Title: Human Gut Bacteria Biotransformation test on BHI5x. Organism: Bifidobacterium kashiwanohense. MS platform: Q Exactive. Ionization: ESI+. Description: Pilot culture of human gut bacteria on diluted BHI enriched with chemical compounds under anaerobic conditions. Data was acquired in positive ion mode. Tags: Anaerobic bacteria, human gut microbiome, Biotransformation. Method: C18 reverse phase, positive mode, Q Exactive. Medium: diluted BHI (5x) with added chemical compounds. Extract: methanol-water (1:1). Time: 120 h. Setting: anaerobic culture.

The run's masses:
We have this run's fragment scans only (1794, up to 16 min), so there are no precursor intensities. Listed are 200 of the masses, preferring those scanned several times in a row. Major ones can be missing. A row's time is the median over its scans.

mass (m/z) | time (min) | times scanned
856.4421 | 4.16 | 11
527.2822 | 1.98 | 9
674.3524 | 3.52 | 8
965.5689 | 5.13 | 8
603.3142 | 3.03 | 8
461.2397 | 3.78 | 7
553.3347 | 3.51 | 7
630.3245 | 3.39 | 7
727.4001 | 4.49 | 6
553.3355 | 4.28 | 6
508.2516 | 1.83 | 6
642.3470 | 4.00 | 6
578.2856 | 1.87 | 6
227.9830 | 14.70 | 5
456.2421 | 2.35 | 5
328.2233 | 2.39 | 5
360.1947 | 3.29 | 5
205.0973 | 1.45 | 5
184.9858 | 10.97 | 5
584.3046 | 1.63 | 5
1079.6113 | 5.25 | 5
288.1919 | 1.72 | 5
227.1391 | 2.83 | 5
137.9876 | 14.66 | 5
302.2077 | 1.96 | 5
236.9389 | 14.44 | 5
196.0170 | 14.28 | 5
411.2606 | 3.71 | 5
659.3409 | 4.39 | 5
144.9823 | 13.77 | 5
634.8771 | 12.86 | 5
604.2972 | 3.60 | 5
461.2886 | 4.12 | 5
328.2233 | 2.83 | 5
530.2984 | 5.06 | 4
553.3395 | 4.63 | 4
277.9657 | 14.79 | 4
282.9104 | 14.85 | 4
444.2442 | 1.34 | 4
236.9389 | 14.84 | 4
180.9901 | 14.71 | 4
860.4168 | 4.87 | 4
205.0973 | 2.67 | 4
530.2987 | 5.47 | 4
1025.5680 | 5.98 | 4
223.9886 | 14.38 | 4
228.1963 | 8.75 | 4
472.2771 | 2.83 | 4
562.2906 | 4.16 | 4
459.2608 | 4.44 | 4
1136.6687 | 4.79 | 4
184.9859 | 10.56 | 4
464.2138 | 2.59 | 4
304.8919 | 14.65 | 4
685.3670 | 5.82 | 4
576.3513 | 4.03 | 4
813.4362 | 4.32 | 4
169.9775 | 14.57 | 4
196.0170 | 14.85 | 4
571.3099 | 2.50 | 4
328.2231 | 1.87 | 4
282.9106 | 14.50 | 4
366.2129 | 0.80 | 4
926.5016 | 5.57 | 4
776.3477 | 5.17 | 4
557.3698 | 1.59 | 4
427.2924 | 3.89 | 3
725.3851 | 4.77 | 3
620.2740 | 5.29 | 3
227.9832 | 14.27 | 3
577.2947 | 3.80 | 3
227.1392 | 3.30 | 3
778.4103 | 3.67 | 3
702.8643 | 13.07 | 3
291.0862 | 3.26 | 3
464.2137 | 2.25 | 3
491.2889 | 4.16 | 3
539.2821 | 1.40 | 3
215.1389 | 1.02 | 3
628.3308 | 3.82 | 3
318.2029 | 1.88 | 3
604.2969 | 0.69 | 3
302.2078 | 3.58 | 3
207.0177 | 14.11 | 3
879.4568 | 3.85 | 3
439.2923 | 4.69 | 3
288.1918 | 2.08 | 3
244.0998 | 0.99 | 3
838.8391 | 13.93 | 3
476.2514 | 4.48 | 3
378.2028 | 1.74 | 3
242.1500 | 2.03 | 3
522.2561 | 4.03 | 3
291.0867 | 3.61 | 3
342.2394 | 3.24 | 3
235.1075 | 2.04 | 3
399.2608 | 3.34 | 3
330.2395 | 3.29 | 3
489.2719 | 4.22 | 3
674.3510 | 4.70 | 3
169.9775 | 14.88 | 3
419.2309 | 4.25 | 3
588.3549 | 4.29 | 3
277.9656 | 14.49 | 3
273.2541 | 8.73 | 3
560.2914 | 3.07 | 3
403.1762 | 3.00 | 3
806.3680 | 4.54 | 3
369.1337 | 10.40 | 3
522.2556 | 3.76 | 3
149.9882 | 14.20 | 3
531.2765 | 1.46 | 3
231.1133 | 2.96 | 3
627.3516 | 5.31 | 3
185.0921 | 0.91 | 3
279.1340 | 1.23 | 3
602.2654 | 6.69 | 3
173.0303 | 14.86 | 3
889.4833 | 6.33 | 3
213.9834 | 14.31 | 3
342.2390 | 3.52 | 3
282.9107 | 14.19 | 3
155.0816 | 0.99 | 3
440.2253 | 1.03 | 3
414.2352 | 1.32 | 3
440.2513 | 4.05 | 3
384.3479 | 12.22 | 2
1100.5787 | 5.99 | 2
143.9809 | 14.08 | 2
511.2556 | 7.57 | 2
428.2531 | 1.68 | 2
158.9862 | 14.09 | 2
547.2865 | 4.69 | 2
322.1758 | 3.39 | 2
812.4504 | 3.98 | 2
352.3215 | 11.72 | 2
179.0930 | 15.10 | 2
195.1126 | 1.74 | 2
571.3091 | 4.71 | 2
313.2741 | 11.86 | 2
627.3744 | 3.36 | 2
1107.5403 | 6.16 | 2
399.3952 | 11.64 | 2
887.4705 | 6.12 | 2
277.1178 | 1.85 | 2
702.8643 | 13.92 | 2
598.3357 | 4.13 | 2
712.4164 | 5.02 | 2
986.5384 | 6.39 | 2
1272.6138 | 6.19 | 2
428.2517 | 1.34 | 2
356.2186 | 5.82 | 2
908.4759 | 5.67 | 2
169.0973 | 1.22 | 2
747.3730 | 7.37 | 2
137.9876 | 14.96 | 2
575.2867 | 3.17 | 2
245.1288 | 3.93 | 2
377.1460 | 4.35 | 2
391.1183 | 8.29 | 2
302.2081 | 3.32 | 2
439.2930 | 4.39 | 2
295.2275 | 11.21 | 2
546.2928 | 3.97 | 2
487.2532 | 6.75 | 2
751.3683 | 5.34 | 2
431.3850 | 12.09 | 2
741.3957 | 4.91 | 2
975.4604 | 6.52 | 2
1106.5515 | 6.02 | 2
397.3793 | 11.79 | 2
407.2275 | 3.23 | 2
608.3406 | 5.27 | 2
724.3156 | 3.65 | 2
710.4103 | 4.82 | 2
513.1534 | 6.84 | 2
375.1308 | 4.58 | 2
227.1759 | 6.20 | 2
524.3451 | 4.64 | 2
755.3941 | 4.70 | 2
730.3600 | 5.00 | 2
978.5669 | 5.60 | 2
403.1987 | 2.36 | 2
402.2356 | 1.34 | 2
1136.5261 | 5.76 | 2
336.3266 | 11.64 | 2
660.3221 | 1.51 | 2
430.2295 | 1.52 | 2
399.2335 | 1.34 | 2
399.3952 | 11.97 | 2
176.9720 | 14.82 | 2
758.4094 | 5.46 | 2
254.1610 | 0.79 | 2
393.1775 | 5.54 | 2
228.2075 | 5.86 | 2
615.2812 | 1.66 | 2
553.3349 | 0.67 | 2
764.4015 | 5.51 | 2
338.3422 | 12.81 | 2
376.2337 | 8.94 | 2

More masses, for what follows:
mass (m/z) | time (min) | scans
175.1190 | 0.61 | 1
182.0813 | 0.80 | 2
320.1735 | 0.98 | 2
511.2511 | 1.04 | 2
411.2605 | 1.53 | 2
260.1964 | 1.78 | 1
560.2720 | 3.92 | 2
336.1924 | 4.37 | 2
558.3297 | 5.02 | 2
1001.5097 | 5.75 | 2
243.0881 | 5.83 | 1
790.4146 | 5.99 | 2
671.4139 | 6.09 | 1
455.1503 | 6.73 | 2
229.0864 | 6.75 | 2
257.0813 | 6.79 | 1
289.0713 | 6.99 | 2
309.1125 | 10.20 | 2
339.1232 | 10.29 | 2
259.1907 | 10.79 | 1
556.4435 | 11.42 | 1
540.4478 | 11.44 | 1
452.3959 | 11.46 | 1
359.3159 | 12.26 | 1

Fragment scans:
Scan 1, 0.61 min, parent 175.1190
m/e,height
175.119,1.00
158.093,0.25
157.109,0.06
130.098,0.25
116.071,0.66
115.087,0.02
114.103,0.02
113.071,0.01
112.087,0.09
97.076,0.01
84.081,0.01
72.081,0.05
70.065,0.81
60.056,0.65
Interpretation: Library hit: Arginine; C6H14N4O2; [M+H]+; N=C(N)NCCCC(N)C(=O)O.
Annotated peaks: 175.119: C6H15N4O2+ (precursor); 158.093: C6H12N3O2+ loss of NH3; 157.109: C6H13N4O+ loss of H2O; 130.098: C5H12N3O+ loss of CH3NO; 116.071: C5H10NO2+ (*CCCC(N)C(=O)O); 115.087: C5H11N2O+ loss of CH4N2O; 114.103: C5H12N3+ loss of CH3NO2; 113.071: C5H9N2O+ loss of CH6N2O; 112.087: C5H10N3+ loss of CH5NO2; 72.081: C4H10N+ loss of C2H5N3O2; 70.065: C4H8N+ loss of C2H7N3O2

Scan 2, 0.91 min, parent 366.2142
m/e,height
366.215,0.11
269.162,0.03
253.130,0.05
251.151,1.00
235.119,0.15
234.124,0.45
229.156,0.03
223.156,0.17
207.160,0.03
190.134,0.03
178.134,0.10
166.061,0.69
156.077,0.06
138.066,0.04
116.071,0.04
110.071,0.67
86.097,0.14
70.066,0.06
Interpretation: Tentatively CC(C)CC(N)C(=O)NC(Cc1cnc[nH]1)C(=O)N1CCCC1C(=O)O or a related isomer (C17H27N5O4, [M+H]+). Confidence 0.53.
Annotated peaks: 366.215: C17H28N5O4+ (precursor); 253.130: C11H17N4O3+ loss of C6H11NO; 251.151: C12H19N4O2+ loss of C5H9NO2; 235.119: C11H15N4O2+ loss of C6H13NO2; 234.124: C12H16N3O2+ loss of C5H12N2O2; 223.156: C11H19N4O+ loss of C6H9NO3; 178.134: C10H16N3+ loss of C7H12N2O4; 166.061: C7H8N3O2+; 156.077: C6H10N3O2+; 110.071: C5H8N3+; 86.097: C5H12N+; 70.066: C4H8N+
Chance of each structure for C17H27N5O4 [M+H]+: CC(C)CC(N)C(=O)NC(Cc1cnc[nH]1)C(=O)N1CCCC1C(=O)O 0.39; CCC(C)C(N)C(=O)NC(Cc1cnc[nH]1)C(=O)N1CCCC1C(=O)O 0.17; something else 0.44

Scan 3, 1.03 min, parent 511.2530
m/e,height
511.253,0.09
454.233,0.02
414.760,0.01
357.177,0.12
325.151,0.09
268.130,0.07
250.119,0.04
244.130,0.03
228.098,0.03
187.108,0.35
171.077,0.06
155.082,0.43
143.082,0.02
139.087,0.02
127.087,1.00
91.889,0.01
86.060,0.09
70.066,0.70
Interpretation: Tentatively CC(NC(=O)C1CCCN1C(=O)CNC(=O)C1CC(O)CN1C(=O)C1CCCN1C(=O)CN)C(=O)O or a related isomer (C22H34N6O8, [M+H]+). Confidence 0.65.
Annotated peaks: 511.253: C22H35N6O8+ (precursor); 357.177: C15H25N4O6+ loss of C7H10N2O2; 325.151: C14H21N4O5+ loss of C8H14N2O3; 268.130: C12H18N3O4+; 250.119: C12H16N3O3+; 187.108: C8H15N2O3+; 171.077: C7H11N2O3+; 155.082: C7H11N2O2+; 127.087: C6H11N2O+; 86.060: C4H8NO+; 70.066: C4H8N+

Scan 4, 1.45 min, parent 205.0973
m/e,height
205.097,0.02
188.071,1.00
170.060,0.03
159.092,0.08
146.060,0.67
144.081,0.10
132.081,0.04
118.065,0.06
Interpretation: Neutral formula C11H12N2O2 ([M+H]+); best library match Tryptophan, SMILES NC(Cc1c[nH]c2ccccc12)C(=O)O. Alternative with the same formula: O=C(O)CNCc1c[nH]c2ccccc12.
Annotated peaks: 205.097: C11H13N2O2+ (precursor); 188.071: C11H10NO2+ loss of NH3; 170.060: C11H8NO+ loss of H2O + NH3; 159.092: C10H11N2+ loss of CH2O2; 146.060: C9H8NO+ loss of C2H5NO; 144.081: C10H10N+ loss of CH3NO2; 132.081: C9H10N+ loss of C2H3NO2; 118.065: C8H8N+ loss of C3H5NO2

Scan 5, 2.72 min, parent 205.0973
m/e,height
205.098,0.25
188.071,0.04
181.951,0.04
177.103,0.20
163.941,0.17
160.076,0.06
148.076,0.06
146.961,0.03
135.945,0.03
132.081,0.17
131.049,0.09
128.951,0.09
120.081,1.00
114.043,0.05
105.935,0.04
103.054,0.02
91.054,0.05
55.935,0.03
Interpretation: Tentatively O=C1CNC(=O)C(Cc2ccccc2)N1 or a related isomer (C11H12N2O2, [M+H]+). Confidence 0.55.
Annotated peaks: 205.098: C11H13N2O2+ (precursor); 177.103: C10H13N2O+ loss of CO; 160.076: C10H10NO+ loss of CH3NO; 148.076: C9H10NO+ loss of C2H3NO; 132.081: C9H10N+ loss of C2H3NO2; 131.049: C9H7O+ loss of C2H6N2O; 120.081: C8H10N+ loss of C3H3NO2; 91.054: C7H7+ loss of C4H6N2O2

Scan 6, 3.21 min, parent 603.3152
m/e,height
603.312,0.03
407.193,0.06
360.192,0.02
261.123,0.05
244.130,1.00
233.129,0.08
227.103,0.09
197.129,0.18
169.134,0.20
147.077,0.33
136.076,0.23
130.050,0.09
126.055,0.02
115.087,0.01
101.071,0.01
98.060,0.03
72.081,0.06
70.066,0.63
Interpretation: [M+H]+ of C29H42N6O8; probably CC(C)C(N)C(=O)N1CCCC1C(=O)NC(Cc1ccc(O)cc1)C(=O)N1CCCC1C(=O)NC(CCC(N)=O)C(=O)O or a near isomer. Confidence 0.79. Class: Polypeptides.
Annotated peaks: 603.312: C29H43N6O8+ (precursor); 407.193: C19H27N4O6+ loss of C10H16N2O2; 261.123: C14H17N2O3+; 244.130: C10H18N3O4+; 233.129: C13H17N2O2+; 227.103: C10H15N2O4+; 197.129: C10H17N2O2+; 169.134: C9H17N2O+; 147.077: C5H11N2O3+; 136.076: C8H10NO+; 130.050: C5H8NO3+; 72.081: C4H10N+; 70.066: C4H8N+

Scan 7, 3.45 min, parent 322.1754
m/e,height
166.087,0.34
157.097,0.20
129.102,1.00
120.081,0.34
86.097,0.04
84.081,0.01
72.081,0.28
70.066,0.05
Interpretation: Tentatively Val-Gly-Phe, CC(C)C(N)C(=O)NCC(=O)NC(Cc1ccccc1)C(=O)O or a related isomer (C16H23N3O4, [M+H]+). Confidence 0.68.
Annotated peaks: 166.087: C9H12NO2+ loss of C7H12N2O2; 157.097: C7H13N2O2+ loss of C9H11NO2; 129.102: C6H13N2O+ loss of C10H11NO3; 120.081: C8H10N+; 72.081: C4H10N+; 70.066: C4H8N+

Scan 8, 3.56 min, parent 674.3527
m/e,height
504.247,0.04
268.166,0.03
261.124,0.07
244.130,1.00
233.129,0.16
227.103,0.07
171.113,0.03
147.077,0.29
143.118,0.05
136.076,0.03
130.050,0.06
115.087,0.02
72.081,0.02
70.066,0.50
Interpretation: Tentatively CC(N)C(=O)NC(C(=O)N1CCCC1C(=O)NC(Cc1ccc(O)cc1)C(=O)N1CCCC1C(=O)NC(CCC(N)=O)C(=O)O)C(C)C or a related isomer (C32H47N7O9, [M+H]+). Confidence 0.52.
Annotated peaks: 261.124: C14H17N2O3+; 244.130: C10H18N3O4+; 233.129: C13H17N2O2+; 227.103: C10H15N2O4+; 147.077: C5H11N2O3+; 143.118: C7H15N2O+; 130.050: C5H8NO3+; 70.066: C4H8N+
Chance of each structure for C32H47N7O9 [M+H]+: CC(N)C(=O)NC(C(=O)N1CCCC1C(=O)NC(Cc1ccc(O)cc1)C(=O)N1CCCC1C(=O)NC(CCC(N)=O)C(=O)O)C(C)C 0.47; something else 0.53

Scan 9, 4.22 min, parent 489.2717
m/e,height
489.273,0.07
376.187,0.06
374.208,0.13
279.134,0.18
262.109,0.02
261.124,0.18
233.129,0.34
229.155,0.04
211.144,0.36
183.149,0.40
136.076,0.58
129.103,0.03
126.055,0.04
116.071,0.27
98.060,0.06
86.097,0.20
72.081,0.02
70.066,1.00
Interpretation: Tentatively CC(C)CC(N)C(=O)N1CCCC1C(=O)NC(Cc1ccc(O)cc1)C(=O)N1CCCC1C(=O)O or a related isomer (C25H36N4O6, [M+H]+). Confidence 0.67.
Annotated peaks: 489.273: C25H37N4O6+ (precursor); 376.187: C19H26N3O5+ loss of C6H11NO; 374.208: C20H28N3O4+ loss of C5H9NO2; 279.134: C14H19N2O4+; 261.124: C14H17N2O3+; 233.129: C13H17N2O2+; 211.144: C11H19N2O2+; 183.149: C10H19N2O+; 136.076: C8H10NO+; 126.055: C6H8NO2+; 116.071: C5H10NO2+; 98.060: C5H8NO+; 86.097: C5H12N+; 70.066: C4H8N+

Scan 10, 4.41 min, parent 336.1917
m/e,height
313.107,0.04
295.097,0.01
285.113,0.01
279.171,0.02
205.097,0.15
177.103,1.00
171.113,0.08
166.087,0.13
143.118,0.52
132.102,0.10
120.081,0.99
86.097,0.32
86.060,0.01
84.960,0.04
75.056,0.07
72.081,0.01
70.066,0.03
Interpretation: Tentatively Gly-Leu-Phe, CC(C)CC(NC(=O)CN)C(=O)NC(Cc1ccccc1)C(=O)O or a related isomer (C17H25N3O4, [M+H]+). Confidence 0.52.
Annotated peaks: 205.097: C11H13N2O2+ loss of C6H13NO2; 177.103: C10H13N2O+ loss of C7H13NO3; 171.113: C8H15N2O2+ loss of C9H11NO2; 166.087: C9H12NO2+ loss of C8H14N2O2; 143.118: C7H15N2O+ loss of C10H11NO3; 132.102: C6H14NO2+; 120.081: C8H10N+; 86.097: C5H12N+; 75.056: C2H7N2O+
Chance of each structure for C17H25N3O4 [M+H]+: Gly-Leu-Phe, CC(C)CC(NC(=O)CN)C(=O)NC(Cc1ccccc1)C(=O)O 0.29; Gly-Phe-Leu, CC(C)CC(NC(=O)C(Cc1ccccc1)NC(=O)CN)C(=O)O 0.05; Gly-Phe-Ile, CCC(C)C(NC(=O)C(Cc1ccccc1)NC(=O)CN)C(=O)O 0.05; Gly-Ile-Phe, CCC(C)C(NC(=O)CN)C(=O)NC(Cc1ccccc1)C(=O)O 0.05; something else 0.56

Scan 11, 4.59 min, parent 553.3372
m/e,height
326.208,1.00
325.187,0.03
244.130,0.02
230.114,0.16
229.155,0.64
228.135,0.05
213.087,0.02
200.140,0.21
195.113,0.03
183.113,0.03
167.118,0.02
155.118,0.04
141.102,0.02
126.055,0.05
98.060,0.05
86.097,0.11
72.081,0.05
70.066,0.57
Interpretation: Tentatively CCC(C)C(NC(=O)C(N)CC(N)=O)C(=O)N1CCCC1C(=O)N1CCCC1C(=O)NC(CC(C)C)C(=O)O or a related isomer (C26H44N6O7, [M+H]+). A better scan would help confirm this. Confidence 0.50.
Annotated peaks: 326.208: C16H28N3O4+; 230.114: C9H16N3O4+; 229.155: C11H21N2O3+; 228.135: C10H18N3O3+; 200.140: C9H18N3O2+; 155.118: C8H15N2O+; 126.055: C6H8NO2+; 98.060: C5H8NO+; 86.097: C5H12N+; 72.081: C4H10N+; 70.066: C4H8N+
Chance of each structure for C26H44N6O7 [M+H]+: CCC(C)C(NC(=O)C(N)CC(N)=O)C(=O)N1CCCC1C(=O)N1CCCC1C(=O)NC(CC(C)C)C(=O)O 0.25; CCC(C)C(NC(=O)C1CCCN1C(=O)C1CCCN1C(=O)C(NC(=O)C(N)CC(N)=O)C(C)CC)C(=O)O (in silico) 0.07; something else 0.68

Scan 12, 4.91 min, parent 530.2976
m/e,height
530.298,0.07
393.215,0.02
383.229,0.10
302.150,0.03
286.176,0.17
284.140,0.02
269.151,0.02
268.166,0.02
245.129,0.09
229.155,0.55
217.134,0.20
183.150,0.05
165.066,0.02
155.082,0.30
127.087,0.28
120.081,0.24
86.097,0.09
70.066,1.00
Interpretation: Tentatively CCC(C)C(NC(=O)C1CCCN1C(=O)CNC(=O)C1CCCN1C(=O)C(N)Cc1ccccc1)C(=O)O or a related isomer (C27H39N5O6, [M+H]+). Confidence 0.53.
Annotated peaks: 530.298: C27H40N5O6+ (precursor); 383.229: C18H31N4O5+ loss of C9H9NO; 286.176: C13H24N3O4+; 245.129: C14H17N2O2+; 229.155: C11H21N2O3+; 217.134: C13H17N2O+; 183.150: C10H19N2O+; 155.082: C7H11N2O2+; 127.087: C6H11N2O+; 120.081: C8H10N+; 86.097: C5H12N+; 70.066: C4H8N+
Chance of each structure for C27H39N5O6 [M+H]+: CCC(C)C(NC(=O)C1CCCN1C(=O)CNC(=O)C1CCCN1C(=O)C(N)Cc1ccccc1)C(=O)O 0.40; CC(C)CC(NC(=O)C1CCCN1C(=O)CNC(=O)C1CCCN1C(=O)C(N)Cc1ccccc1)C(=O)O (in silico) 0.04; something else 0.56

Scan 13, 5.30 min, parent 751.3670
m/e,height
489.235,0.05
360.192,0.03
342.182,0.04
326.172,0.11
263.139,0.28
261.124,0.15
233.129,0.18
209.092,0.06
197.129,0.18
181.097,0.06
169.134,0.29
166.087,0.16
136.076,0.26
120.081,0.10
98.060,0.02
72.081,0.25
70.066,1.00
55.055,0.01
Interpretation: Tentatively CC(C)C(NC(=O)C1CCCN1C(=O)C(N)Cc1ccc(O)cc1)C(=O)NC(CCC(=O)O)C(=O)N1CCCC1C(=O)NC(Cc1ccccc1)C(=O)O or a related isomer (C38H50N6O10, [M+H]+). Confidence 0.63.
Annotated peaks: 489.235: C24H33N4O7+; 326.172: C15H24N3O5+; 263.139: C14H19N2O3+; 261.124: C14H17N2O3+; 233.129: C13H17N2O2+; 209.092: C10H13N2O3+; 197.129: C10H17N2O2+; 181.097: C9H13N2O2+; 169.134: C9H17N2O+; 166.087: C9H12NO2+; 136.076: C8H10NO+; 120.081: C8H10N+; 72.081: C4H10N+; 70.066: C4H8N+

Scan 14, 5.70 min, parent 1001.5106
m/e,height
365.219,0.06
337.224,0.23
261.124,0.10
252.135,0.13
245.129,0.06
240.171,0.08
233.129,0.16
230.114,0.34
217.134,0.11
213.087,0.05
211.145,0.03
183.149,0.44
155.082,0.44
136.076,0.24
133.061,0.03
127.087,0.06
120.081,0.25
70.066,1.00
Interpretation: Tentatively CCC(C)C(NC(=O)C1CCCN1C(=O)CNC(=O)C1CCCN1C(=O)C(Cc1ccccc1)NC(=O)C1CCCN1C(=O)C(N)Cc1ccc(O)cc1)C(=O)N1CCCC1C(=O)NC(CC(N)=O)C(=O)O or a related isomer (C50H68N10O12, [M+H]+). Confidence 0.51.
Annotated peaks: 365.219: C18H29N4O4+; 337.224: C17H29N4O3+; 261.124: C14H17N2O3+; 252.135: C12H18N3O3+; 245.129: C14H17N2O2+; 240.171: C12H22N3O2+; 233.129: C13H17N2O2+; 230.114: C9H16N3O4+; 217.134: C13H17N2O+; 213.087: C9H13N2O4+; 183.149: C10H19N2O+; 155.082: C7H11N2O2+; 136.076: C8H10NO+; 127.087: C6H11N2O+; 120.081: C8H10N+; 70.066: C4H8N+
Chance of each structure for C50H68N10O12 [M+H]+: CCC(C)C(NC(=O)C1CCCN1C(=O)CNC(=O)C1CCCN1C(=O)C(Cc1ccccc1)NC(=O)C1CCCN1C(=O)C(N)Cc1ccc(O)cc1)C(=O)N1CCCC1C(=O)NC(CC(N)=O)C(=O)O 0.41; something else 0.59

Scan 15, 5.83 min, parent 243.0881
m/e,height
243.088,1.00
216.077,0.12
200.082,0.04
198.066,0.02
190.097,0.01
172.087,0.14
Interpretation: Neutral formula C12H10N4O2 ([M+H]+); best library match lumichrome, SMILES Cc1cc2nc3nc(O)nc(O)c3nc2cc1C.
Annotated peaks: 243.088: C12H11N4O2+ (precursor); 216.077: C11H10N3O2+ loss of HCN; 200.082: C11H10N3O+ loss of HNCO; 198.066: C11H8N3O+ loss of CH3NO; 172.087: C10H10N3+ loss of C2HNO2

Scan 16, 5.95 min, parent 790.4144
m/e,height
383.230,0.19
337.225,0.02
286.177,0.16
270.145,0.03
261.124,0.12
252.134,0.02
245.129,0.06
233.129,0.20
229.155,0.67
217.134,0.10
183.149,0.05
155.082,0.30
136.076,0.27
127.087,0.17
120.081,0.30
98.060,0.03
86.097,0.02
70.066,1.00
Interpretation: Tentatively CCC(C)C(NC(=O)C1CCCN1C(=O)CNC(=O)C1CCCN1C(=O)C(Cc1ccccc1)NC(=O)C1CCCN1C(=O)C(N)Cc1ccc(O)cc1)C(=O)O or a related isomer (C41H55N7O9, [M+H]+). Confidence 0.70.
Annotated peaks: 383.230: C18H31N4O5+; 286.177: C13H24N3O4+; 261.124: C14H17N2O3+; 245.129: C14H17N2O2+; 233.129: C13H17N2O2+; 229.155: C11H21N2O3+; 217.134: C13H17N2O+; 183.149: C10H19N2O+; 155.082: C7H11N2O2+; 136.076: C8H10NO+; 127.087: C6H11N2O+; 120.081: C8H10N+; 70.066: C4H8N+

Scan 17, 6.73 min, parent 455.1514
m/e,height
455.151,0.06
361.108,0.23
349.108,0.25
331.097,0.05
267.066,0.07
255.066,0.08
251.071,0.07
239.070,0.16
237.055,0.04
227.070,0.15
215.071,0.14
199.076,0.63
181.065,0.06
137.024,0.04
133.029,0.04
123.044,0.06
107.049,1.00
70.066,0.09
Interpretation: Putatively epsilon-viniferin (C28H22O6, [M+H]+): C1(c2ccc(O)cc2)Oc2cc(O)cc(C=Cc3ccc(O)cc3)c2C1c1cc(O)cc(O)c1.
Annotated peaks: 455.151: C28H23O6+ (precursor); 361.108: C22H17O5+ loss of C6H6O; 349.108: C21H17O5+ loss of C7H6O; 267.066: C16H11O4+ loss of C12H12O2; 255.066: C15H11O4+; 251.071: C16H11O3+; 227.070: C14H11O3+; 215.071: C13H11O3+; 199.076: C13H11O2+; 137.024: C7H5O3+; 123.044: C7H7O2+; 107.049: C7H7O+

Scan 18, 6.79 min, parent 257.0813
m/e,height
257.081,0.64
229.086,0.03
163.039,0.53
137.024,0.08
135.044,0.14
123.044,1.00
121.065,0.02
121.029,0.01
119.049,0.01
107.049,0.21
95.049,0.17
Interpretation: Putatively Dihydrodaidzein (C15H12O4, [M+H]+): O=C1c2ccc(O)cc2OCC1c1ccc(O)cc1 No standard was run, so an isomer is possible.
Annotated peaks: 257.081: C15H13O4+ (precursor); 229.086: C14H13O3+ loss of CO; 163.039: C9H7O3+ (*C1COc2cc(O)ccc2C1=O); 137.024: C7H5O3+ loss of C8H8O; 135.044: C8H7O2+ loss of C7H6O2; 123.044: C7H7O2+ loss of C8H6O2; 121.065: C8H9O+ loss of C7H4O3; 121.029: C7H5O2+ loss of C8H8O2; 107.049: C7H7O+ loss of C8H6O3; 95.049: C6H7O+ (*c1ccc(O)cc1)

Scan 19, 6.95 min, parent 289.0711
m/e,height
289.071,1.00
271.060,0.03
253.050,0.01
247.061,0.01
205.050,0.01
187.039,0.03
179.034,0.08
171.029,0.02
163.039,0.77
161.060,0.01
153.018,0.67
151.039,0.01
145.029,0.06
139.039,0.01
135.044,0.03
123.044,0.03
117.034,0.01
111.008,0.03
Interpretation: [M+H]+ of Eriodictyol (C15H12O6); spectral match. c1c(O)cc2c(c1O)C(=O)CC(c1ccc(O)c(O)c1)O2 Could also be O=C1c2cc(O)cc(O)c2OCC1c1ccc(O)c(O)c1.
Annotated peaks: 289.071: C15H13O6+ (precursor); 271.060: C15H11O5+ loss of H2O; 247.061: C13H11O5+ loss of C2H2O; 205.050: C11H9O4+ loss of C4H4O2; 187.039: C11H7O3+ loss of C4H6O3; 179.034: C9H7O4+ loss of C6H6O2; 171.029: C7H7O5+ loss of C8H6O; 163.039: C9H7O3+ loss of C6H6O3; 161.060: C10H9O2+ loss of C5H4O4; 153.018: C7H5O4+ loss of C8H8O2; 151.039: C8H7O3+ loss of C7H6O3; 145.029: C9H5O2+ loss of C6H8O4; 139.039: C7H7O3+ loss of C8H6O3; 135.044: C8H7O2+ loss of C7H6O4; 123.044: C7H7O2+ loss of C8H6O4; 117.034: C8H5O+ loss of C7H8O5; 111.008: C5H3O3+ loss of C10H10O3

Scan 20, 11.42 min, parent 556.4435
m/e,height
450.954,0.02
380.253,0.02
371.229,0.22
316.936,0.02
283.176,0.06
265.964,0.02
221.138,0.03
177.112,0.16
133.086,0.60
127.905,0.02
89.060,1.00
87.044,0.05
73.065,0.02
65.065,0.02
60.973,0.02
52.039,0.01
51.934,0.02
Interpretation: [M+NH4]+ of C28H58O9; probably Octaethylene glycol monododecyl ether, CCCCCCCCCCCCOCCOCCOCCOCCOCCOCCOCCOCCO or a near isomer. Confidence 0.74. Class: Organooxygen compounds.
Annotated peaks: 371.229: C16H35O9+ loss of C12H27N; 283.176: C12H27O7+; 177.112: C8H17O4+; 133.086: C6H13O3+; 89.060: C4H9O2+; 87.044: C4H7O2+

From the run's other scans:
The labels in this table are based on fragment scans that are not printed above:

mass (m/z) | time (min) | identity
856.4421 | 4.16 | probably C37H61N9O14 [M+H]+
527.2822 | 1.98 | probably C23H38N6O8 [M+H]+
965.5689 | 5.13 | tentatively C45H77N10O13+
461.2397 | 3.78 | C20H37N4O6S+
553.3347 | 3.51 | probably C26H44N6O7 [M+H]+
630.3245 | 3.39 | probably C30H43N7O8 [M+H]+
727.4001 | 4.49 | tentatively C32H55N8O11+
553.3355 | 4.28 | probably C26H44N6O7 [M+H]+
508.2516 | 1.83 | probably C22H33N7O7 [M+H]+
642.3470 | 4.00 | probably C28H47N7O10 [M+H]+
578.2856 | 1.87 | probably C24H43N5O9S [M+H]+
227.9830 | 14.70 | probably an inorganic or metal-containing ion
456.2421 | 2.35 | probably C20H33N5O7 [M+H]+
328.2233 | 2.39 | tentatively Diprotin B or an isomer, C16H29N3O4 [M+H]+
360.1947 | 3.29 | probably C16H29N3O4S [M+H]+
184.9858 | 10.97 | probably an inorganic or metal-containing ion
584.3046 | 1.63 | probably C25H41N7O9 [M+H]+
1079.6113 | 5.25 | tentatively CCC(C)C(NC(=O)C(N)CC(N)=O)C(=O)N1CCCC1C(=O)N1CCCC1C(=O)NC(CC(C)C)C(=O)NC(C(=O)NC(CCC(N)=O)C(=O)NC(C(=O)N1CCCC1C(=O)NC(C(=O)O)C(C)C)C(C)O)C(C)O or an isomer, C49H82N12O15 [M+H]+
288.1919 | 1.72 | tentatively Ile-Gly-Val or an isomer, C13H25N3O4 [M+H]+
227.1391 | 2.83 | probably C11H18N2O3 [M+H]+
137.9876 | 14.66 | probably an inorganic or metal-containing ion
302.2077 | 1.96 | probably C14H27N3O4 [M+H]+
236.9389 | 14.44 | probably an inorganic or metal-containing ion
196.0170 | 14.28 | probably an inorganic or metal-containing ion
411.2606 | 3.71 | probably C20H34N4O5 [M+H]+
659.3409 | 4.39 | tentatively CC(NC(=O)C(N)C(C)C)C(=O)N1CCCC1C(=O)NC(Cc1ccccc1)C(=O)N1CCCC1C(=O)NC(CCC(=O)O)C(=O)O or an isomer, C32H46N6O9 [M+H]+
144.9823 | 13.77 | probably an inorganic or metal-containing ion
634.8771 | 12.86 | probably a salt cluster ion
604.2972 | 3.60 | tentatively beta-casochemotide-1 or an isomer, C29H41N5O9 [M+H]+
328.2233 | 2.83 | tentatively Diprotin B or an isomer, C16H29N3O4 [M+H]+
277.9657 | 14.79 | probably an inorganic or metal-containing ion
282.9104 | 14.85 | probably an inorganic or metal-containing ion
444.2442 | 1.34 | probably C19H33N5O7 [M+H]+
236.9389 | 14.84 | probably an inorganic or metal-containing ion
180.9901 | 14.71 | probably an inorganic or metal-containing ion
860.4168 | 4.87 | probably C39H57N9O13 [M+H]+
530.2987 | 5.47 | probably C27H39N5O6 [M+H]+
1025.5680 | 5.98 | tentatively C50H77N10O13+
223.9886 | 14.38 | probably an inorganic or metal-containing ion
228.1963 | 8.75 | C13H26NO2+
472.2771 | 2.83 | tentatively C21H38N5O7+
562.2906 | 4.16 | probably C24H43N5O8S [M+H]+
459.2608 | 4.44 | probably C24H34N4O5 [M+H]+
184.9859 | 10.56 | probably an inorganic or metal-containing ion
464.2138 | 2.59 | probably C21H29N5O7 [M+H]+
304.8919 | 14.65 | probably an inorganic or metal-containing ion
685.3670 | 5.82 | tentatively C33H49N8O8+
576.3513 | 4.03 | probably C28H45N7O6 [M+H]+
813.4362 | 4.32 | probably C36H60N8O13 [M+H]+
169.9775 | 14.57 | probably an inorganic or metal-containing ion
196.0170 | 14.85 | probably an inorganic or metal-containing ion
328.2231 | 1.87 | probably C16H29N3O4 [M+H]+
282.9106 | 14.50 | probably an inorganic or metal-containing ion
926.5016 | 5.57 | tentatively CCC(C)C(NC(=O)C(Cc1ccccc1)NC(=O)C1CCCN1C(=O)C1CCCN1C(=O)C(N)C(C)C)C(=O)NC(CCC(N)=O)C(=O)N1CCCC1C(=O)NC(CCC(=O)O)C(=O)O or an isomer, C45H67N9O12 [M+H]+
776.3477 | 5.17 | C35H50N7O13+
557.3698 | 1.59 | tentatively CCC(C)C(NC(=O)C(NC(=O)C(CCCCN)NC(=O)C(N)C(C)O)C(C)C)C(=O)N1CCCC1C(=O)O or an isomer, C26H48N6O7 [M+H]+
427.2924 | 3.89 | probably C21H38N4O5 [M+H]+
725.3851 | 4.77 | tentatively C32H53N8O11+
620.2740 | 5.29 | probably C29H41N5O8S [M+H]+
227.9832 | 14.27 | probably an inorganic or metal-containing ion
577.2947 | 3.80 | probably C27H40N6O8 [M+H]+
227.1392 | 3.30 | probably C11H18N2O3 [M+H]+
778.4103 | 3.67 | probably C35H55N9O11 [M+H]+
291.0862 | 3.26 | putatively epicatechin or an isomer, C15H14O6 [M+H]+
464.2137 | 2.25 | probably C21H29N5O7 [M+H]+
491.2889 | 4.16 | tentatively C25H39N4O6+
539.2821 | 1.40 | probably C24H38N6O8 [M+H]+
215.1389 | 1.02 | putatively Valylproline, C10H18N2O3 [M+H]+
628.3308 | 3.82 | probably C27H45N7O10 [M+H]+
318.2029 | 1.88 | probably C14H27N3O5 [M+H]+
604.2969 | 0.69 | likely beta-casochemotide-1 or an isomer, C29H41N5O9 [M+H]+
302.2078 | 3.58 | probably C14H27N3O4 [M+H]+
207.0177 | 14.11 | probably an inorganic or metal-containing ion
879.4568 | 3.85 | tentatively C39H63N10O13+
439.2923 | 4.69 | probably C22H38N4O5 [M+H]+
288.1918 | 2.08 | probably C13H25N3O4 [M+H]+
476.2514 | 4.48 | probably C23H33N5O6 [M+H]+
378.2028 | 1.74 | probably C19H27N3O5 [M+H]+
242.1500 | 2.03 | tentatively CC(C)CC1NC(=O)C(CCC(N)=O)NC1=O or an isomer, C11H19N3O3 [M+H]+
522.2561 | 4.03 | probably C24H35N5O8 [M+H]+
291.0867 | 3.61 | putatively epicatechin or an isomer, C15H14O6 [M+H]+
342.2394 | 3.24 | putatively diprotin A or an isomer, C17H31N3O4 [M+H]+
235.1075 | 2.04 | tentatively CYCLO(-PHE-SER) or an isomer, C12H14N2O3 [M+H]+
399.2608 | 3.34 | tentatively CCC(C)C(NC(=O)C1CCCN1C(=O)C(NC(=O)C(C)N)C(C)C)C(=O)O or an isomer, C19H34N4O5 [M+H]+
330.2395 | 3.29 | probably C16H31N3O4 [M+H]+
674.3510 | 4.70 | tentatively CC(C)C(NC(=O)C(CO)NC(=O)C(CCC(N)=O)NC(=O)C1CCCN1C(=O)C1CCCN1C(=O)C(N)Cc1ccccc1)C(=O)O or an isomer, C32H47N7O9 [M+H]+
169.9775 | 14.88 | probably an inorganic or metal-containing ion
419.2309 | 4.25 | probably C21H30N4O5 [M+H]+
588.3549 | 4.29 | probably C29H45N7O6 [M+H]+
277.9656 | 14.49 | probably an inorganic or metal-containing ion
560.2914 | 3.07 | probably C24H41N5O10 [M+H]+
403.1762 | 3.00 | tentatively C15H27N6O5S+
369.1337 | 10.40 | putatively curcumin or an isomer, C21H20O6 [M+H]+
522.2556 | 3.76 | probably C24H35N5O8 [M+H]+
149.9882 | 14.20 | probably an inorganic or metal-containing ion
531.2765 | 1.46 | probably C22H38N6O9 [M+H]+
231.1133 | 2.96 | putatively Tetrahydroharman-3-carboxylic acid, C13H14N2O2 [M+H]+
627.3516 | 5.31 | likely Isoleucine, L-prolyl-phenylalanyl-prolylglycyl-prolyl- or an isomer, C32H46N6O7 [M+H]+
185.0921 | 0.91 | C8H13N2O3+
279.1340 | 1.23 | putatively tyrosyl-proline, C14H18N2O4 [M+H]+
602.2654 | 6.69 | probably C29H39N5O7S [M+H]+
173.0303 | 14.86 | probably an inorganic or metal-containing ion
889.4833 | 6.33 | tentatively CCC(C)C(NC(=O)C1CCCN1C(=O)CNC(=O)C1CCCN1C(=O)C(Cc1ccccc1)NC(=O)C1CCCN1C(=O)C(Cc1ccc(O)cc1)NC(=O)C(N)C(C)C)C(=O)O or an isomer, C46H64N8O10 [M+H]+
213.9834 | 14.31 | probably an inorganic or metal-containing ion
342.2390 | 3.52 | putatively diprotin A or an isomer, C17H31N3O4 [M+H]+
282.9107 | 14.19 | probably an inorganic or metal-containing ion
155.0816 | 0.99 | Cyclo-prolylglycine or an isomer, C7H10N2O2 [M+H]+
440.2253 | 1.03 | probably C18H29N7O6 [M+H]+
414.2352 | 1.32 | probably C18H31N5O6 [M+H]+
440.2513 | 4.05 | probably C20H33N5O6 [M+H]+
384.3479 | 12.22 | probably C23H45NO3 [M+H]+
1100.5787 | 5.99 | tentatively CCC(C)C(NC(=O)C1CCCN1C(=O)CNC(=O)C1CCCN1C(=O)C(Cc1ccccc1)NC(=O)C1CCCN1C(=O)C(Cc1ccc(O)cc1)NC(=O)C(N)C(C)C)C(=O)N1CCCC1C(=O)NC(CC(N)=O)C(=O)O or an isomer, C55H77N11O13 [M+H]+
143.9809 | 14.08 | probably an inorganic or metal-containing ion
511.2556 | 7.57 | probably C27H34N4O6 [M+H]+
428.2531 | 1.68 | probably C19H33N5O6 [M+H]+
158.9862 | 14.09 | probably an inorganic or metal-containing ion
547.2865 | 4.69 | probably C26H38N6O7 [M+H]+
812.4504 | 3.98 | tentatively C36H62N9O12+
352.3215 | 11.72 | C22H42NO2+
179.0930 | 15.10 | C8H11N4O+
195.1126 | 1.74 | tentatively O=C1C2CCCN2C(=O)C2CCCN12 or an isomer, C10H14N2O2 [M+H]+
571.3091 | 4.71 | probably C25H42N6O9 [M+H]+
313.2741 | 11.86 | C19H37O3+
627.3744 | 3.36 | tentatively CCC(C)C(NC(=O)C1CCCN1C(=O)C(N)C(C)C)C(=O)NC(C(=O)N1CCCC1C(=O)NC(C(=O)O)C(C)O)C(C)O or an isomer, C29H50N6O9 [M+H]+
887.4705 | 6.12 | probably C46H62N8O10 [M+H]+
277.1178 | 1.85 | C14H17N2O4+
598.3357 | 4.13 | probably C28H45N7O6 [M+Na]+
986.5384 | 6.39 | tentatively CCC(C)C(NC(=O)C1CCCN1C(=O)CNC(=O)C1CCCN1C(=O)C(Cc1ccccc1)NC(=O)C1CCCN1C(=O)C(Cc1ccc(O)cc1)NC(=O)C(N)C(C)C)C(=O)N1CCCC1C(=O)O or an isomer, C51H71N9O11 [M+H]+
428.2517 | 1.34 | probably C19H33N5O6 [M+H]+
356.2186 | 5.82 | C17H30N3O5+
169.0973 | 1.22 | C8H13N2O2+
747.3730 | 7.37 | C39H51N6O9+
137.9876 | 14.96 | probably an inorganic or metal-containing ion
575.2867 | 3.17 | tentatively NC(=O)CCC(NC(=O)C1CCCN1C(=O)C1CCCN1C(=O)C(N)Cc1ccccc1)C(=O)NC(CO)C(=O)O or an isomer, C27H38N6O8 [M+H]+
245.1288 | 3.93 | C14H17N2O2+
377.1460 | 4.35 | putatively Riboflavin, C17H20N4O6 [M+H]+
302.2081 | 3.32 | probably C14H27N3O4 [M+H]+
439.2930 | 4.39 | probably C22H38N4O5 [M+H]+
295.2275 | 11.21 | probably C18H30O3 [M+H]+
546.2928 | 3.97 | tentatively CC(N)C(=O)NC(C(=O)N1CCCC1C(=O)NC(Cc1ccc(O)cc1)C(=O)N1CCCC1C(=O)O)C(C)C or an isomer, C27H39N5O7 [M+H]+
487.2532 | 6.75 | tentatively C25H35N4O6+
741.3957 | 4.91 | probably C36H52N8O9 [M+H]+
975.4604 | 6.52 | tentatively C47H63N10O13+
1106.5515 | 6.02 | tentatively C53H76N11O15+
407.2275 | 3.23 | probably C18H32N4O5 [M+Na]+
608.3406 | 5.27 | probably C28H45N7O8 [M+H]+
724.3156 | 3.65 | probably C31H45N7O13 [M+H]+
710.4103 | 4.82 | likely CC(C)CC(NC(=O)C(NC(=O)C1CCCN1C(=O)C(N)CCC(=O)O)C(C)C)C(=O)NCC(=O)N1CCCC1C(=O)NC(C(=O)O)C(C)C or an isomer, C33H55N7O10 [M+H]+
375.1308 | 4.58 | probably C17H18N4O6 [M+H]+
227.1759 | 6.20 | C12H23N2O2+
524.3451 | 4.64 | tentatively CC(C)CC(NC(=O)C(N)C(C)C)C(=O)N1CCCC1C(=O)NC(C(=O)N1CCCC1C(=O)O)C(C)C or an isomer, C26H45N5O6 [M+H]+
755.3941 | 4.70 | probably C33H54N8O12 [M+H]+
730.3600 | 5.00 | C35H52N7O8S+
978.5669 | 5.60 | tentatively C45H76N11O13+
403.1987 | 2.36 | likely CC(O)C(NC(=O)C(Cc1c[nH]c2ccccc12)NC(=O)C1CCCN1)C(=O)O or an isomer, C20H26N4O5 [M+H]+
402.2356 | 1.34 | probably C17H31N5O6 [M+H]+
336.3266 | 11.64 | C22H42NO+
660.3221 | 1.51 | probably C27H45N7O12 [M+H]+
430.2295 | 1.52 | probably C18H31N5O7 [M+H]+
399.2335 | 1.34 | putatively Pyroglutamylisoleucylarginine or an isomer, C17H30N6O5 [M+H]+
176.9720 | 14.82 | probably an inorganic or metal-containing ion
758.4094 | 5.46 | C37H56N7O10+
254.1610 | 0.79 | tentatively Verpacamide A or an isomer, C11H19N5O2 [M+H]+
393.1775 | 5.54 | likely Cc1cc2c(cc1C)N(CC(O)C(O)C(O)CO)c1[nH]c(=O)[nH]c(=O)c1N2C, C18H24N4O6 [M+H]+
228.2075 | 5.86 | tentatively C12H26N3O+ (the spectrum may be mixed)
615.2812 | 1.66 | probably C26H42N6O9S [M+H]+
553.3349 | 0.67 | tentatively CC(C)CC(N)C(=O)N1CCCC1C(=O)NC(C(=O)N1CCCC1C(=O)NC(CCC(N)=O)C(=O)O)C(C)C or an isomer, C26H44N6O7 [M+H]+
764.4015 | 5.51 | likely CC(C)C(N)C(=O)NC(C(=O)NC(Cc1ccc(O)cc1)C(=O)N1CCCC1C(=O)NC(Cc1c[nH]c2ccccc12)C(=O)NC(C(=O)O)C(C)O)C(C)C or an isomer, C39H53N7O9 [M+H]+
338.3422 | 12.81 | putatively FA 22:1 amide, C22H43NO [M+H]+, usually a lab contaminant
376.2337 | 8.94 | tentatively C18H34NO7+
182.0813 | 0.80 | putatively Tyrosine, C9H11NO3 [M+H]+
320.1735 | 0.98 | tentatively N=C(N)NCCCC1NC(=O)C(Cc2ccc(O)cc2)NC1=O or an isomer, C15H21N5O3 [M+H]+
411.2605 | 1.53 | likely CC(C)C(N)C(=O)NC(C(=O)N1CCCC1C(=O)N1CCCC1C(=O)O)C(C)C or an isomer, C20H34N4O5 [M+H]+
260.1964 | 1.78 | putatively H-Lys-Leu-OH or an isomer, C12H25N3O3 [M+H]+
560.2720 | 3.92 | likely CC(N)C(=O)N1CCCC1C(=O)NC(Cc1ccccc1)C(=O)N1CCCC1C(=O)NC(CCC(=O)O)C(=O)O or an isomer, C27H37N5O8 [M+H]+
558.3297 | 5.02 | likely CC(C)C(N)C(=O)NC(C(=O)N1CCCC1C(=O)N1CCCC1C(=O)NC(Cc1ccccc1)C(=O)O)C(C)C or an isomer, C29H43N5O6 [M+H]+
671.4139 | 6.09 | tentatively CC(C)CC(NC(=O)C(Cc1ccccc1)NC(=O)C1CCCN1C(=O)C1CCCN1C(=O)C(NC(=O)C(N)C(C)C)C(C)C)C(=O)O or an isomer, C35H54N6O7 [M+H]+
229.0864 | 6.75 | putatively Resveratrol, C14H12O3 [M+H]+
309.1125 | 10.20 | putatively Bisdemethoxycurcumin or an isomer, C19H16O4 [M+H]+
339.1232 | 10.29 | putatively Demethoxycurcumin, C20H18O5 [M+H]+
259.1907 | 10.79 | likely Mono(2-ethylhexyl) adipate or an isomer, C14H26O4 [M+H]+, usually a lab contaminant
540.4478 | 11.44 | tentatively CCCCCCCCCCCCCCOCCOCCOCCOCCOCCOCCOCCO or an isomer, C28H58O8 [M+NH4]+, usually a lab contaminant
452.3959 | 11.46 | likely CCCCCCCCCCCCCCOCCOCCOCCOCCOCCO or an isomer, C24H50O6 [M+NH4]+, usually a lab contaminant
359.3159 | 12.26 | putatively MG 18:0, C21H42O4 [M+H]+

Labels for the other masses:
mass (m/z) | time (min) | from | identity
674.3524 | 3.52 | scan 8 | tentatively CC(N)C(=O)NC(C(=O)N1CCCC1C(=O)NC(Cc1ccc(O)cc1)C(=O)N1CCCC1C(=O)NC(CCC(N)=O)C(=O)O)C(C)C or an isomer, C32H47N7O9 [M+H]+
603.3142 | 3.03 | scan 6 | likely CC(C)C(N)C(=O)N1CCCC1C(=O)NC(Cc1ccc(O)cc1)C(=O)N1CCCC1C(=O)NC(CCC(N)=O)C(=O)O or an isomer, C29H42N6O8 [M+H]+
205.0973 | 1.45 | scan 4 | putatively Tryptophan or an isomer, C11H12N2O2 [M+H]+
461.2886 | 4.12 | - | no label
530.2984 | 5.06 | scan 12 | tentatively CCC(C)C(NC(=O)C1CCCN1C(=O)CNC(=O)C1CCCN1C(=O)C(N)Cc1ccccc1)C(=O)O or an isomer, C27H39N5O6 [M+H]+
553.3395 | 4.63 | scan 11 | tentatively CCC(C)C(NC(=O)C(N)CC(N)=O)C(=O)N1CCCC1C(=O)N1CCCC1C(=O)NC(CC(C)C)C(=O)O or an isomer, C26H44N6O7 [M+H]+
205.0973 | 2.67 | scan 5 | tentatively O=C1CNC(=O)C(Cc2ccccc2)N1 or an isomer, C11H12N2O2 [M+H]+
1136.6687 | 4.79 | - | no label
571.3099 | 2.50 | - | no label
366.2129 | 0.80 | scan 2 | tentatively CC(C)CC(N)C(=O)NC(Cc1cnc[nH]1)C(=O)N1CCCC1C(=O)O or an isomer, C17H27N5O4 [M+H]+
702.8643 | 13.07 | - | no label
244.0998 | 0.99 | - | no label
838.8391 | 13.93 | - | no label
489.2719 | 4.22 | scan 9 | tentatively CC(C)CC(N)C(=O)N1CCCC1C(=O)NC(Cc1ccc(O)cc1)C(=O)N1CCCC1C(=O)O or an isomer, C25H36N4O6 [M+H]+
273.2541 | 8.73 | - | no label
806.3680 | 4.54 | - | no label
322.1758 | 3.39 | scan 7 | tentatively Val-Gly-Phe or an isomer, C16H23N3O4 [M+H]+
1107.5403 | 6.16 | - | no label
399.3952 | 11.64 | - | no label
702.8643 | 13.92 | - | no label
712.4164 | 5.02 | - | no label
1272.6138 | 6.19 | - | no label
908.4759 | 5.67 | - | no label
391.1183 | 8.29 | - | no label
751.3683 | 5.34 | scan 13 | tentatively CC(C)C(NC(=O)C1CCCN1C(=O)C(N)Cc1ccc(O)cc1)C(=O)NC(CCC(=O)O)C(=O)N1CCCC1C(=O)NC(Cc1ccccc1)C(=O)O or an isomer, C38H50N6O10 [M+H]+
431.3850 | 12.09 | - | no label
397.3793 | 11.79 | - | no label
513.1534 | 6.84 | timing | probably [2M+H]+ of the molecule that gives 257.0813 (putatively Dihydrodaidzein)
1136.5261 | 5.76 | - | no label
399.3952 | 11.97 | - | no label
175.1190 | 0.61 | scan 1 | putatively Arginine, C6H14N4O2 [M+H]+
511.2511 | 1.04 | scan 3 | tentatively CC(NC(=O)C1CCCN1C(=O)CNC(=O)C1CC(O)CN1C(=O)C1CCCN1C(=O)CN)C(=O)O or an isomer, C22H34N6O8 [M+H]+
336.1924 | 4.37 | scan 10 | tentatively Gly-Leu-Phe or an isomer, C17H25N3O4 [M+H]+
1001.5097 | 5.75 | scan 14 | tentatively CCC(C)C(NC(=O)C1CCCN1C(=O)CNC(=O)C1CCCN1C(=O)C(Cc1ccccc1)NC(=O)C1CCCN1C(=O)C(N)Cc1ccc(O)cc1)C(=O)N1CCCC1C(=O)NC(CC(N)=O)C(=O)O or an isomer, C50H68N10O12 [M+H]+
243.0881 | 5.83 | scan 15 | putatively lumichrome, C12H10N4O2 [M+H]+
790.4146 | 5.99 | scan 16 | tentatively CCC(C)C(NC(=O)C1CCCN1C(=O)CNC(=O)C1CCCN1C(=O)C(Cc1ccccc1)NC(=O)C1CCCN1C(=O)C(N)Cc1ccc(O)cc1)C(=O)O or an isomer, C41H55N7O9 [M+H]+
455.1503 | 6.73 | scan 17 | putatively epsilon-viniferin, C28H22O6 [M+H]+
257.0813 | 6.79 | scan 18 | putatively Dihydrodaidzein, C15H12O4 [M+H]+
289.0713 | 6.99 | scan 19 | putatively Eriodictyol or an isomer, C15H12O6 [M+H]+
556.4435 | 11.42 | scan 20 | likely Octaethylene glycol monododecyl ether or an isomer, C28H58O9 [M+NH4]+, usually a lab contaminant

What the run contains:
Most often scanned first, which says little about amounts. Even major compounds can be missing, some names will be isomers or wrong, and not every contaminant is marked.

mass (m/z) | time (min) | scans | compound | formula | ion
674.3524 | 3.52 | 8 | tentatively CC(N)C(=O)NC(C(=O)N1CCCC1C(=O)NC(Cc1ccc(O)cc1)C(=O)N1CCCC1C(=O)NC(CCC(N)=O)C(=O)O)C(C)C or an isomer | C32H47N7O9 | [M+H]+
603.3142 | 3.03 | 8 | likely CC(C)C(N)C(=O)N1CCCC1C(=O)NC(Cc1ccc(O)cc1)C(=O)N1CCCC1C(=O)NC(CCC(N)=O)C(=O)O or an isomer | C29H42N6O8 | [M+H]+
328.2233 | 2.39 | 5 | tentatively Diprotin B or an isomer | C16H29N3O4 | [M+H]+
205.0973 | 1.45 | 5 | putatively Tryptophan or an isomer | C11H12N2O2 | [M+H]+
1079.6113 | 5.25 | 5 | tentatively CCC(C)C(NC(=O)C(N)CC(N)=O)C(=O)N1CCCC1C(=O)N1CCCC1C(=O)NC(CC(C)C)C(=O)NC(C(=O)NC(CCC(N)=O)C(=O)NC(C(=O)N1CCCC1C(=O)NC(C(=O)O)C(C)C)C(C)O)C(C)O or an isomer | C49H82N12O15 | [M+H]+
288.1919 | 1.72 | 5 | tentatively Ile-Gly-Val or an isomer | C13H25N3O4 | [M+H]+
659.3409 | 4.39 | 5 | tentatively CC(NC(=O)C(N)C(C)C)C(=O)N1CCCC1C(=O)NC(Cc1ccccc1)C(=O)N1CCCC1C(=O)NC(CCC(=O)O)C(=O)O or an isomer | C32H46N6O9 | [M+H]+
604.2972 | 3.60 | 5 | tentatively beta-casochemotide-1 or an isomer | C29H41N5O9 | [M+H]+
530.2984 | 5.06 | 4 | tentatively CCC(C)C(NC(=O)C1CCCN1C(=O)CNC(=O)C1CCCN1C(=O)C(N)Cc1ccccc1)C(=O)O or an isomer | C27H39N5O6 | [M+H]+
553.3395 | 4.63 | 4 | tentatively CCC(C)C(NC(=O)C(N)CC(N)=O)C(=O)N1CCCC1C(=O)N1CCCC1C(=O)NC(CC(C)C)C(=O)O or an isomer | C26H44N6O7 | [M+H]+
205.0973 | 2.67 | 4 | tentatively O=C1CNC(=O)C(Cc2ccccc2)N1 or an isomer | C11H12N2O2 | [M+H]+
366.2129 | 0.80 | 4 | tentatively CC(C)CC(N)C(=O)NC(Cc1cnc[nH]1)C(=O)N1CCCC1C(=O)O or an isomer | C17H27N5O4 | [M+H]+
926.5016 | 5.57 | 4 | tentatively CCC(C)C(NC(=O)C(Cc1ccccc1)NC(=O)C1CCCN1C(=O)C1CCCN1C(=O)C(N)C(C)C)C(=O)NC(CCC(N)=O)C(=O)N1CCCC1C(=O)NC(CCC(=O)O)C(=O)O or an isomer | C45H67N9O12 | [M+H]+
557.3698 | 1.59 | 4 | tentatively CCC(C)C(NC(=O)C(NC(=O)C(CCCCN)NC(=O)C(N)C(C)O)C(C)C)C(=O)N1CCCC1C(=O)O or an isomer | C26H48N6O7 | [M+H]+
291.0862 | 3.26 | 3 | putatively epicatechin or an isomer | C15H14O6 | [M+H]+
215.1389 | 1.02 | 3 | putatively Valylproline | C10H18N2O3 | [M+H]+
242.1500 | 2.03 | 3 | tentatively CC(C)CC1NC(=O)C(CCC(N)=O)NC1=O or an isomer | C11H19N3O3 | [M+H]+
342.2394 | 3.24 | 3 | putatively diprotin A or an isomer | C17H31N3O4 | [M+H]+
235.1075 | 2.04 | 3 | tentatively CYCLO(-PHE-SER) or an isomer | C12H14N2O3 | [M+H]+
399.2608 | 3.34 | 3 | tentatively CCC(C)C(NC(=O)C1CCCN1C(=O)C(NC(=O)C(C)N)C(C)C)C(=O)O or an isomer | C19H34N4O5 | [M+H]+
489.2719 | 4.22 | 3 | tentatively CC(C)CC(N)C(=O)N1CCCC1C(=O)NC(Cc1ccc(O)cc1)C(=O)N1CCCC1C(=O)O or an isomer | C25H36N4O6 | [M+H]+
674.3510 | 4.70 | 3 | tentatively CC(C)C(NC(=O)C(CO)NC(=O)C(CCC(N)=O)NC(=O)C1CCCN1C(=O)C1CCCN1C(=O)C(N)Cc1ccccc1)C(=O)O or an isomer | C32H47N7O9 | [M+H]+
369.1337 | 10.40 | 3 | putatively curcumin or an isomer | C21H20O6 | [M+H]+
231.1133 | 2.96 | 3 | putatively Tetrahydroharman-3-carboxylic acid | C13H14N2O2 | [M+H]+
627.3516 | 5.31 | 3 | likely Isoleucine, L-prolyl-phenylalanyl-prolylglycyl-prolyl- or an isomer | C32H46N6O7 | [M+H]+
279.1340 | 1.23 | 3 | putatively tyrosyl-proline | C14H18N2O4 | [M+H]+
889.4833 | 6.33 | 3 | tentatively CCC(C)C(NC(=O)C1CCCN1C(=O)CNC(=O)C1CCCN1C(=O)C(Cc1ccccc1)NC(=O)C1CCCN1C(=O)C(Cc1ccc(O)cc1)NC(=O)C(N)C(C)C)C(=O)O or an isomer | C46H64N8O10 | [M+H]+
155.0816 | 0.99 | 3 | Cyclo-prolylglycine or an isomer | C7H10N2O2 | [M+H]+
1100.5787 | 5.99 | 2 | tentatively CCC(C)C(NC(=O)C1CCCN1C(=O)CNC(=O)C1CCCN1C(=O)C(Cc1ccccc1)NC(=O)C1CCCN1C(=O)C(Cc1ccc(O)cc1)NC(=O)C(N)C(C)C)C(=O)N1CCCC1C(=O)NC(CC(N)=O)C(=O)O or an isomer | C55H77N11O13 | [M+H]+
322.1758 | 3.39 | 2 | tentatively Val-Gly-Phe or an isomer | C16H23N3O4 | [M+H]+
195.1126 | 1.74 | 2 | tentatively O=C1C2CCCN2C(=O)C2CCCN12 or an isomer | C10H14N2O2 | [M+H]+
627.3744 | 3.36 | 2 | tentatively CCC(C)C(NC(=O)C1CCCN1C(=O)C(N)C(C)C)C(=O)NC(C(=O)N1CCCC1C(=O)NC(C(=O)O)C(C)O)C(C)O or an isomer | C29H50N6O9 | [M+H]+
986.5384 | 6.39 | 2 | tentatively CCC(C)C(NC(=O)C1CCCN1C(=O)CNC(=O)C1CCCN1C(=O)C(Cc1ccccc1)NC(=O)C1CCCN1C(=O)C(Cc1ccc(O)cc1)NC(=O)C(N)C(C)C)C(=O)N1CCCC1C(=O)O or an isomer | C51H71N9O11 | [M+H]+
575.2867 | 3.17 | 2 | tentatively NC(=O)CCC(NC(=O)C1CCCN1C(=O)C1CCCN1C(=O)C(N)Cc1ccccc1)C(=O)NC(CO)C(=O)O or an isomer | C27H38N6O8 | [M+H]+
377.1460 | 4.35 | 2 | putatively Riboflavin | C17H20N4O6 | [M+H]+
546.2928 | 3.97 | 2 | tentatively CC(N)C(=O)NC(C(=O)N1CCCC1C(=O)NC(Cc1ccc(O)cc1)C(=O)N1CCCC1C(=O)O)C(C)C or an isomer | C27H39N5O7 | [M+H]+
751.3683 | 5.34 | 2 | tentatively CC(C)C(NC(=O)C1CCCN1C(=O)C(N)Cc1ccc(O)cc1)C(=O)NC(CCC(=O)O)C(=O)N1CCCC1C(=O)NC(Cc1ccccc1)C(=O)O or an isomer | C38H50N6O10 | [M+H]+
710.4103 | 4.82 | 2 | likely CC(C)CC(NC(=O)C(NC(=O)C1CCCN1C(=O)C(N)CCC(=O)O)C(C)C)C(=O)NCC(=O)N1CCCC1C(=O)NC(C(=O)O)C(C)C or an isomer | C33H55N7O10 | [M+H]+
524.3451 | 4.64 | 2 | tentatively CC(C)CC(NC(=O)C(N)C(C)C)C(=O)N1CCCC1C(=O)NC(C(=O)N1CCCC1C(=O)O)C(C)C or an isomer | C26H45N5O6 | [M+H]+
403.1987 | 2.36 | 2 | likely CC(O)C(NC(=O)C(Cc1c[nH]c2ccccc12)NC(=O)C1CCCN1)C(=O)O or an isomer | C20H26N4O5 | [M+H]+
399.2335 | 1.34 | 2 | putatively Pyroglutamylisoleucylarginine or an isomer | C17H30N6O5 | [M+H]+
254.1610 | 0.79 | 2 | tentatively Verpacamide A or an isomer | C11H19N5O2 | [M+H]+
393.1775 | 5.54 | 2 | likely Cc1cc2c(cc1C)N(CC(O)C(O)C(O)CO)c1[nH]c(=O)[nH]c(=O)c1N2C | C18H24N4O6 | [M+H]+
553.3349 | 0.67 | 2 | tentatively CC(C)CC(N)C(=O)N1CCCC1C(=O)NC(C(=O)N1CCCC1C(=O)NC(CCC(N)=O)C(=O)O)C(C)C or an isomer | C26H44N6O7 | [M+H]+
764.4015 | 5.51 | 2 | likely CC(C)C(N)C(=O)NC(C(=O)NC(Cc1ccc(O)cc1)C(=O)N1CCCC1C(=O)NC(Cc1c[nH]c2ccccc12)C(=O)NC(C(=O)O)C(C)O)C(C)C or an isomer | C39H53N7O9 | [M+H]+
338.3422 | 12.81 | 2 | putatively FA 22:1 amide, usually a lab contaminant | C22H43NO | [M+H]+
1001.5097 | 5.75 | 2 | tentatively CCC(C)C(NC(=O)C1CCCN1C(=O)CNC(=O)C1CCCN1C(=O)C(Cc1ccccc1)NC(=O)C1CCCN1C(=O)C(N)Cc1ccc(O)cc1)C(=O)N1CCCC1C(=O)NC(CC(N)=O)C(=O)O or an isomer | C50H68N10O12 | [M+H]+
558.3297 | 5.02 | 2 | likely CC(C)C(N)C(=O)NC(C(=O)N1CCCC1C(=O)N1CCCC1C(=O)NC(Cc1ccccc1)C(=O)O)C(C)C or an isomer | C29H43N5O6 | [M+H]+
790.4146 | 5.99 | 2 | tentatively CCC(C)C(NC(=O)C1CCCN1C(=O)CNC(=O)C1CCCN1C(=O)C(Cc1ccccc1)NC(=O)C1CCCN1C(=O)C(N)Cc1ccc(O)cc1)C(=O)O or an isomer | C41H55N7O9 | [M+H]+
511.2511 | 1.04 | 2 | tentatively CC(NC(=O)C1CCCN1C(=O)CNC(=O)C1CC(O)CN1C(=O)C1CCCN1C(=O)CN)C(=O)O or an isomer | C22H34N6O8 | [M+H]+
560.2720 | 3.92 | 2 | likely CC(N)C(=O)N1CCCC1C(=O)NC(Cc1ccccc1)C(=O)N1CCCC1C(=O)NC(CCC(=O)O)C(=O)O or an isomer | C27H37N5O8 | [M+H]+
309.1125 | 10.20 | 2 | putatively Bisdemethoxycurcumin or an isomer | C19H16O4 | [M+H]+
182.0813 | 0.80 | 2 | putatively Tyrosine | C9H11NO3 | [M+H]+
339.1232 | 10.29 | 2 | putatively Demethoxycurcumin | C20H18O5 | [M+H]+
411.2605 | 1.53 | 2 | likely CC(C)C(N)C(=O)NC(C(=O)N1CCCC1C(=O)N1CCCC1C(=O)O)C(C)C or an isomer | C20H34N4O5 | [M+H]+
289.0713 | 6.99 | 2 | putatively Eriodictyol or an isomer | C15H12O6 | [M+H]+
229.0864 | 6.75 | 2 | putatively Resveratrol | C14H12O3 | [M+H]+
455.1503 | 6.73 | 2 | putatively epsilon-viniferin | C28H22O6 | [M+H]+
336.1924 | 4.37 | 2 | tentatively Gly-Leu-Phe or an isomer | C17H25N3O4 | [M+H]+
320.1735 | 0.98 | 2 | tentatively N=C(N)NCCCC1NC(=O)C(Cc2ccc(O)cc2)NC1=O or an isomer | C15H21N5O3 | [M+H]+
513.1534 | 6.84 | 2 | putatively Dihydrodaidzein | C15H12O4 | probably [2M+H]+
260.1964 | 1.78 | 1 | putatively H-Lys-Leu-OH or an isomer | C12H25N3O3 | [M+H]+
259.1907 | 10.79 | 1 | likely Mono(2-ethylhexyl) adipate or an isomer, usually a lab contaminant | C14H26O4 | [M+H]+
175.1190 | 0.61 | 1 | putatively Arginine | C6H14N4O2 | [M+H]+
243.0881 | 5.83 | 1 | putatively lumichrome | C12H10N4O2 | [M+H]+
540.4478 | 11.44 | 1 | tentatively CCCCCCCCCCCCCCOCCOCCOCCOCCOCCOCCOCCO or an isomer, usually a lab contaminant | C28H58O8 | [M+NH4]+
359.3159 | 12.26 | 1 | putatively MG 18:0 | C21H42O4 | [M+H]+
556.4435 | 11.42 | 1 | likely Octaethylene glycol monododecyl ether or an isomer, usually a lab contaminant | C28H58O9 | [M+NH4]+
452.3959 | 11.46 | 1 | likely CCCCCCCCCCCCCCOCCOCCOCCOCCOCCO or an isomer, usually a lab contaminant | C24H50O6 | [M+NH4]+
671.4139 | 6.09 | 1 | tentatively CC(C)CC(NC(=O)C(Cc1ccccc1)NC(=O)C1CCCN1C(=O)C1CCCN1C(=O)C(NC(=O)C(N)C(C)C)C(C)C)C(=O)O or an isomer | C35H54N6O7 | [M+H]+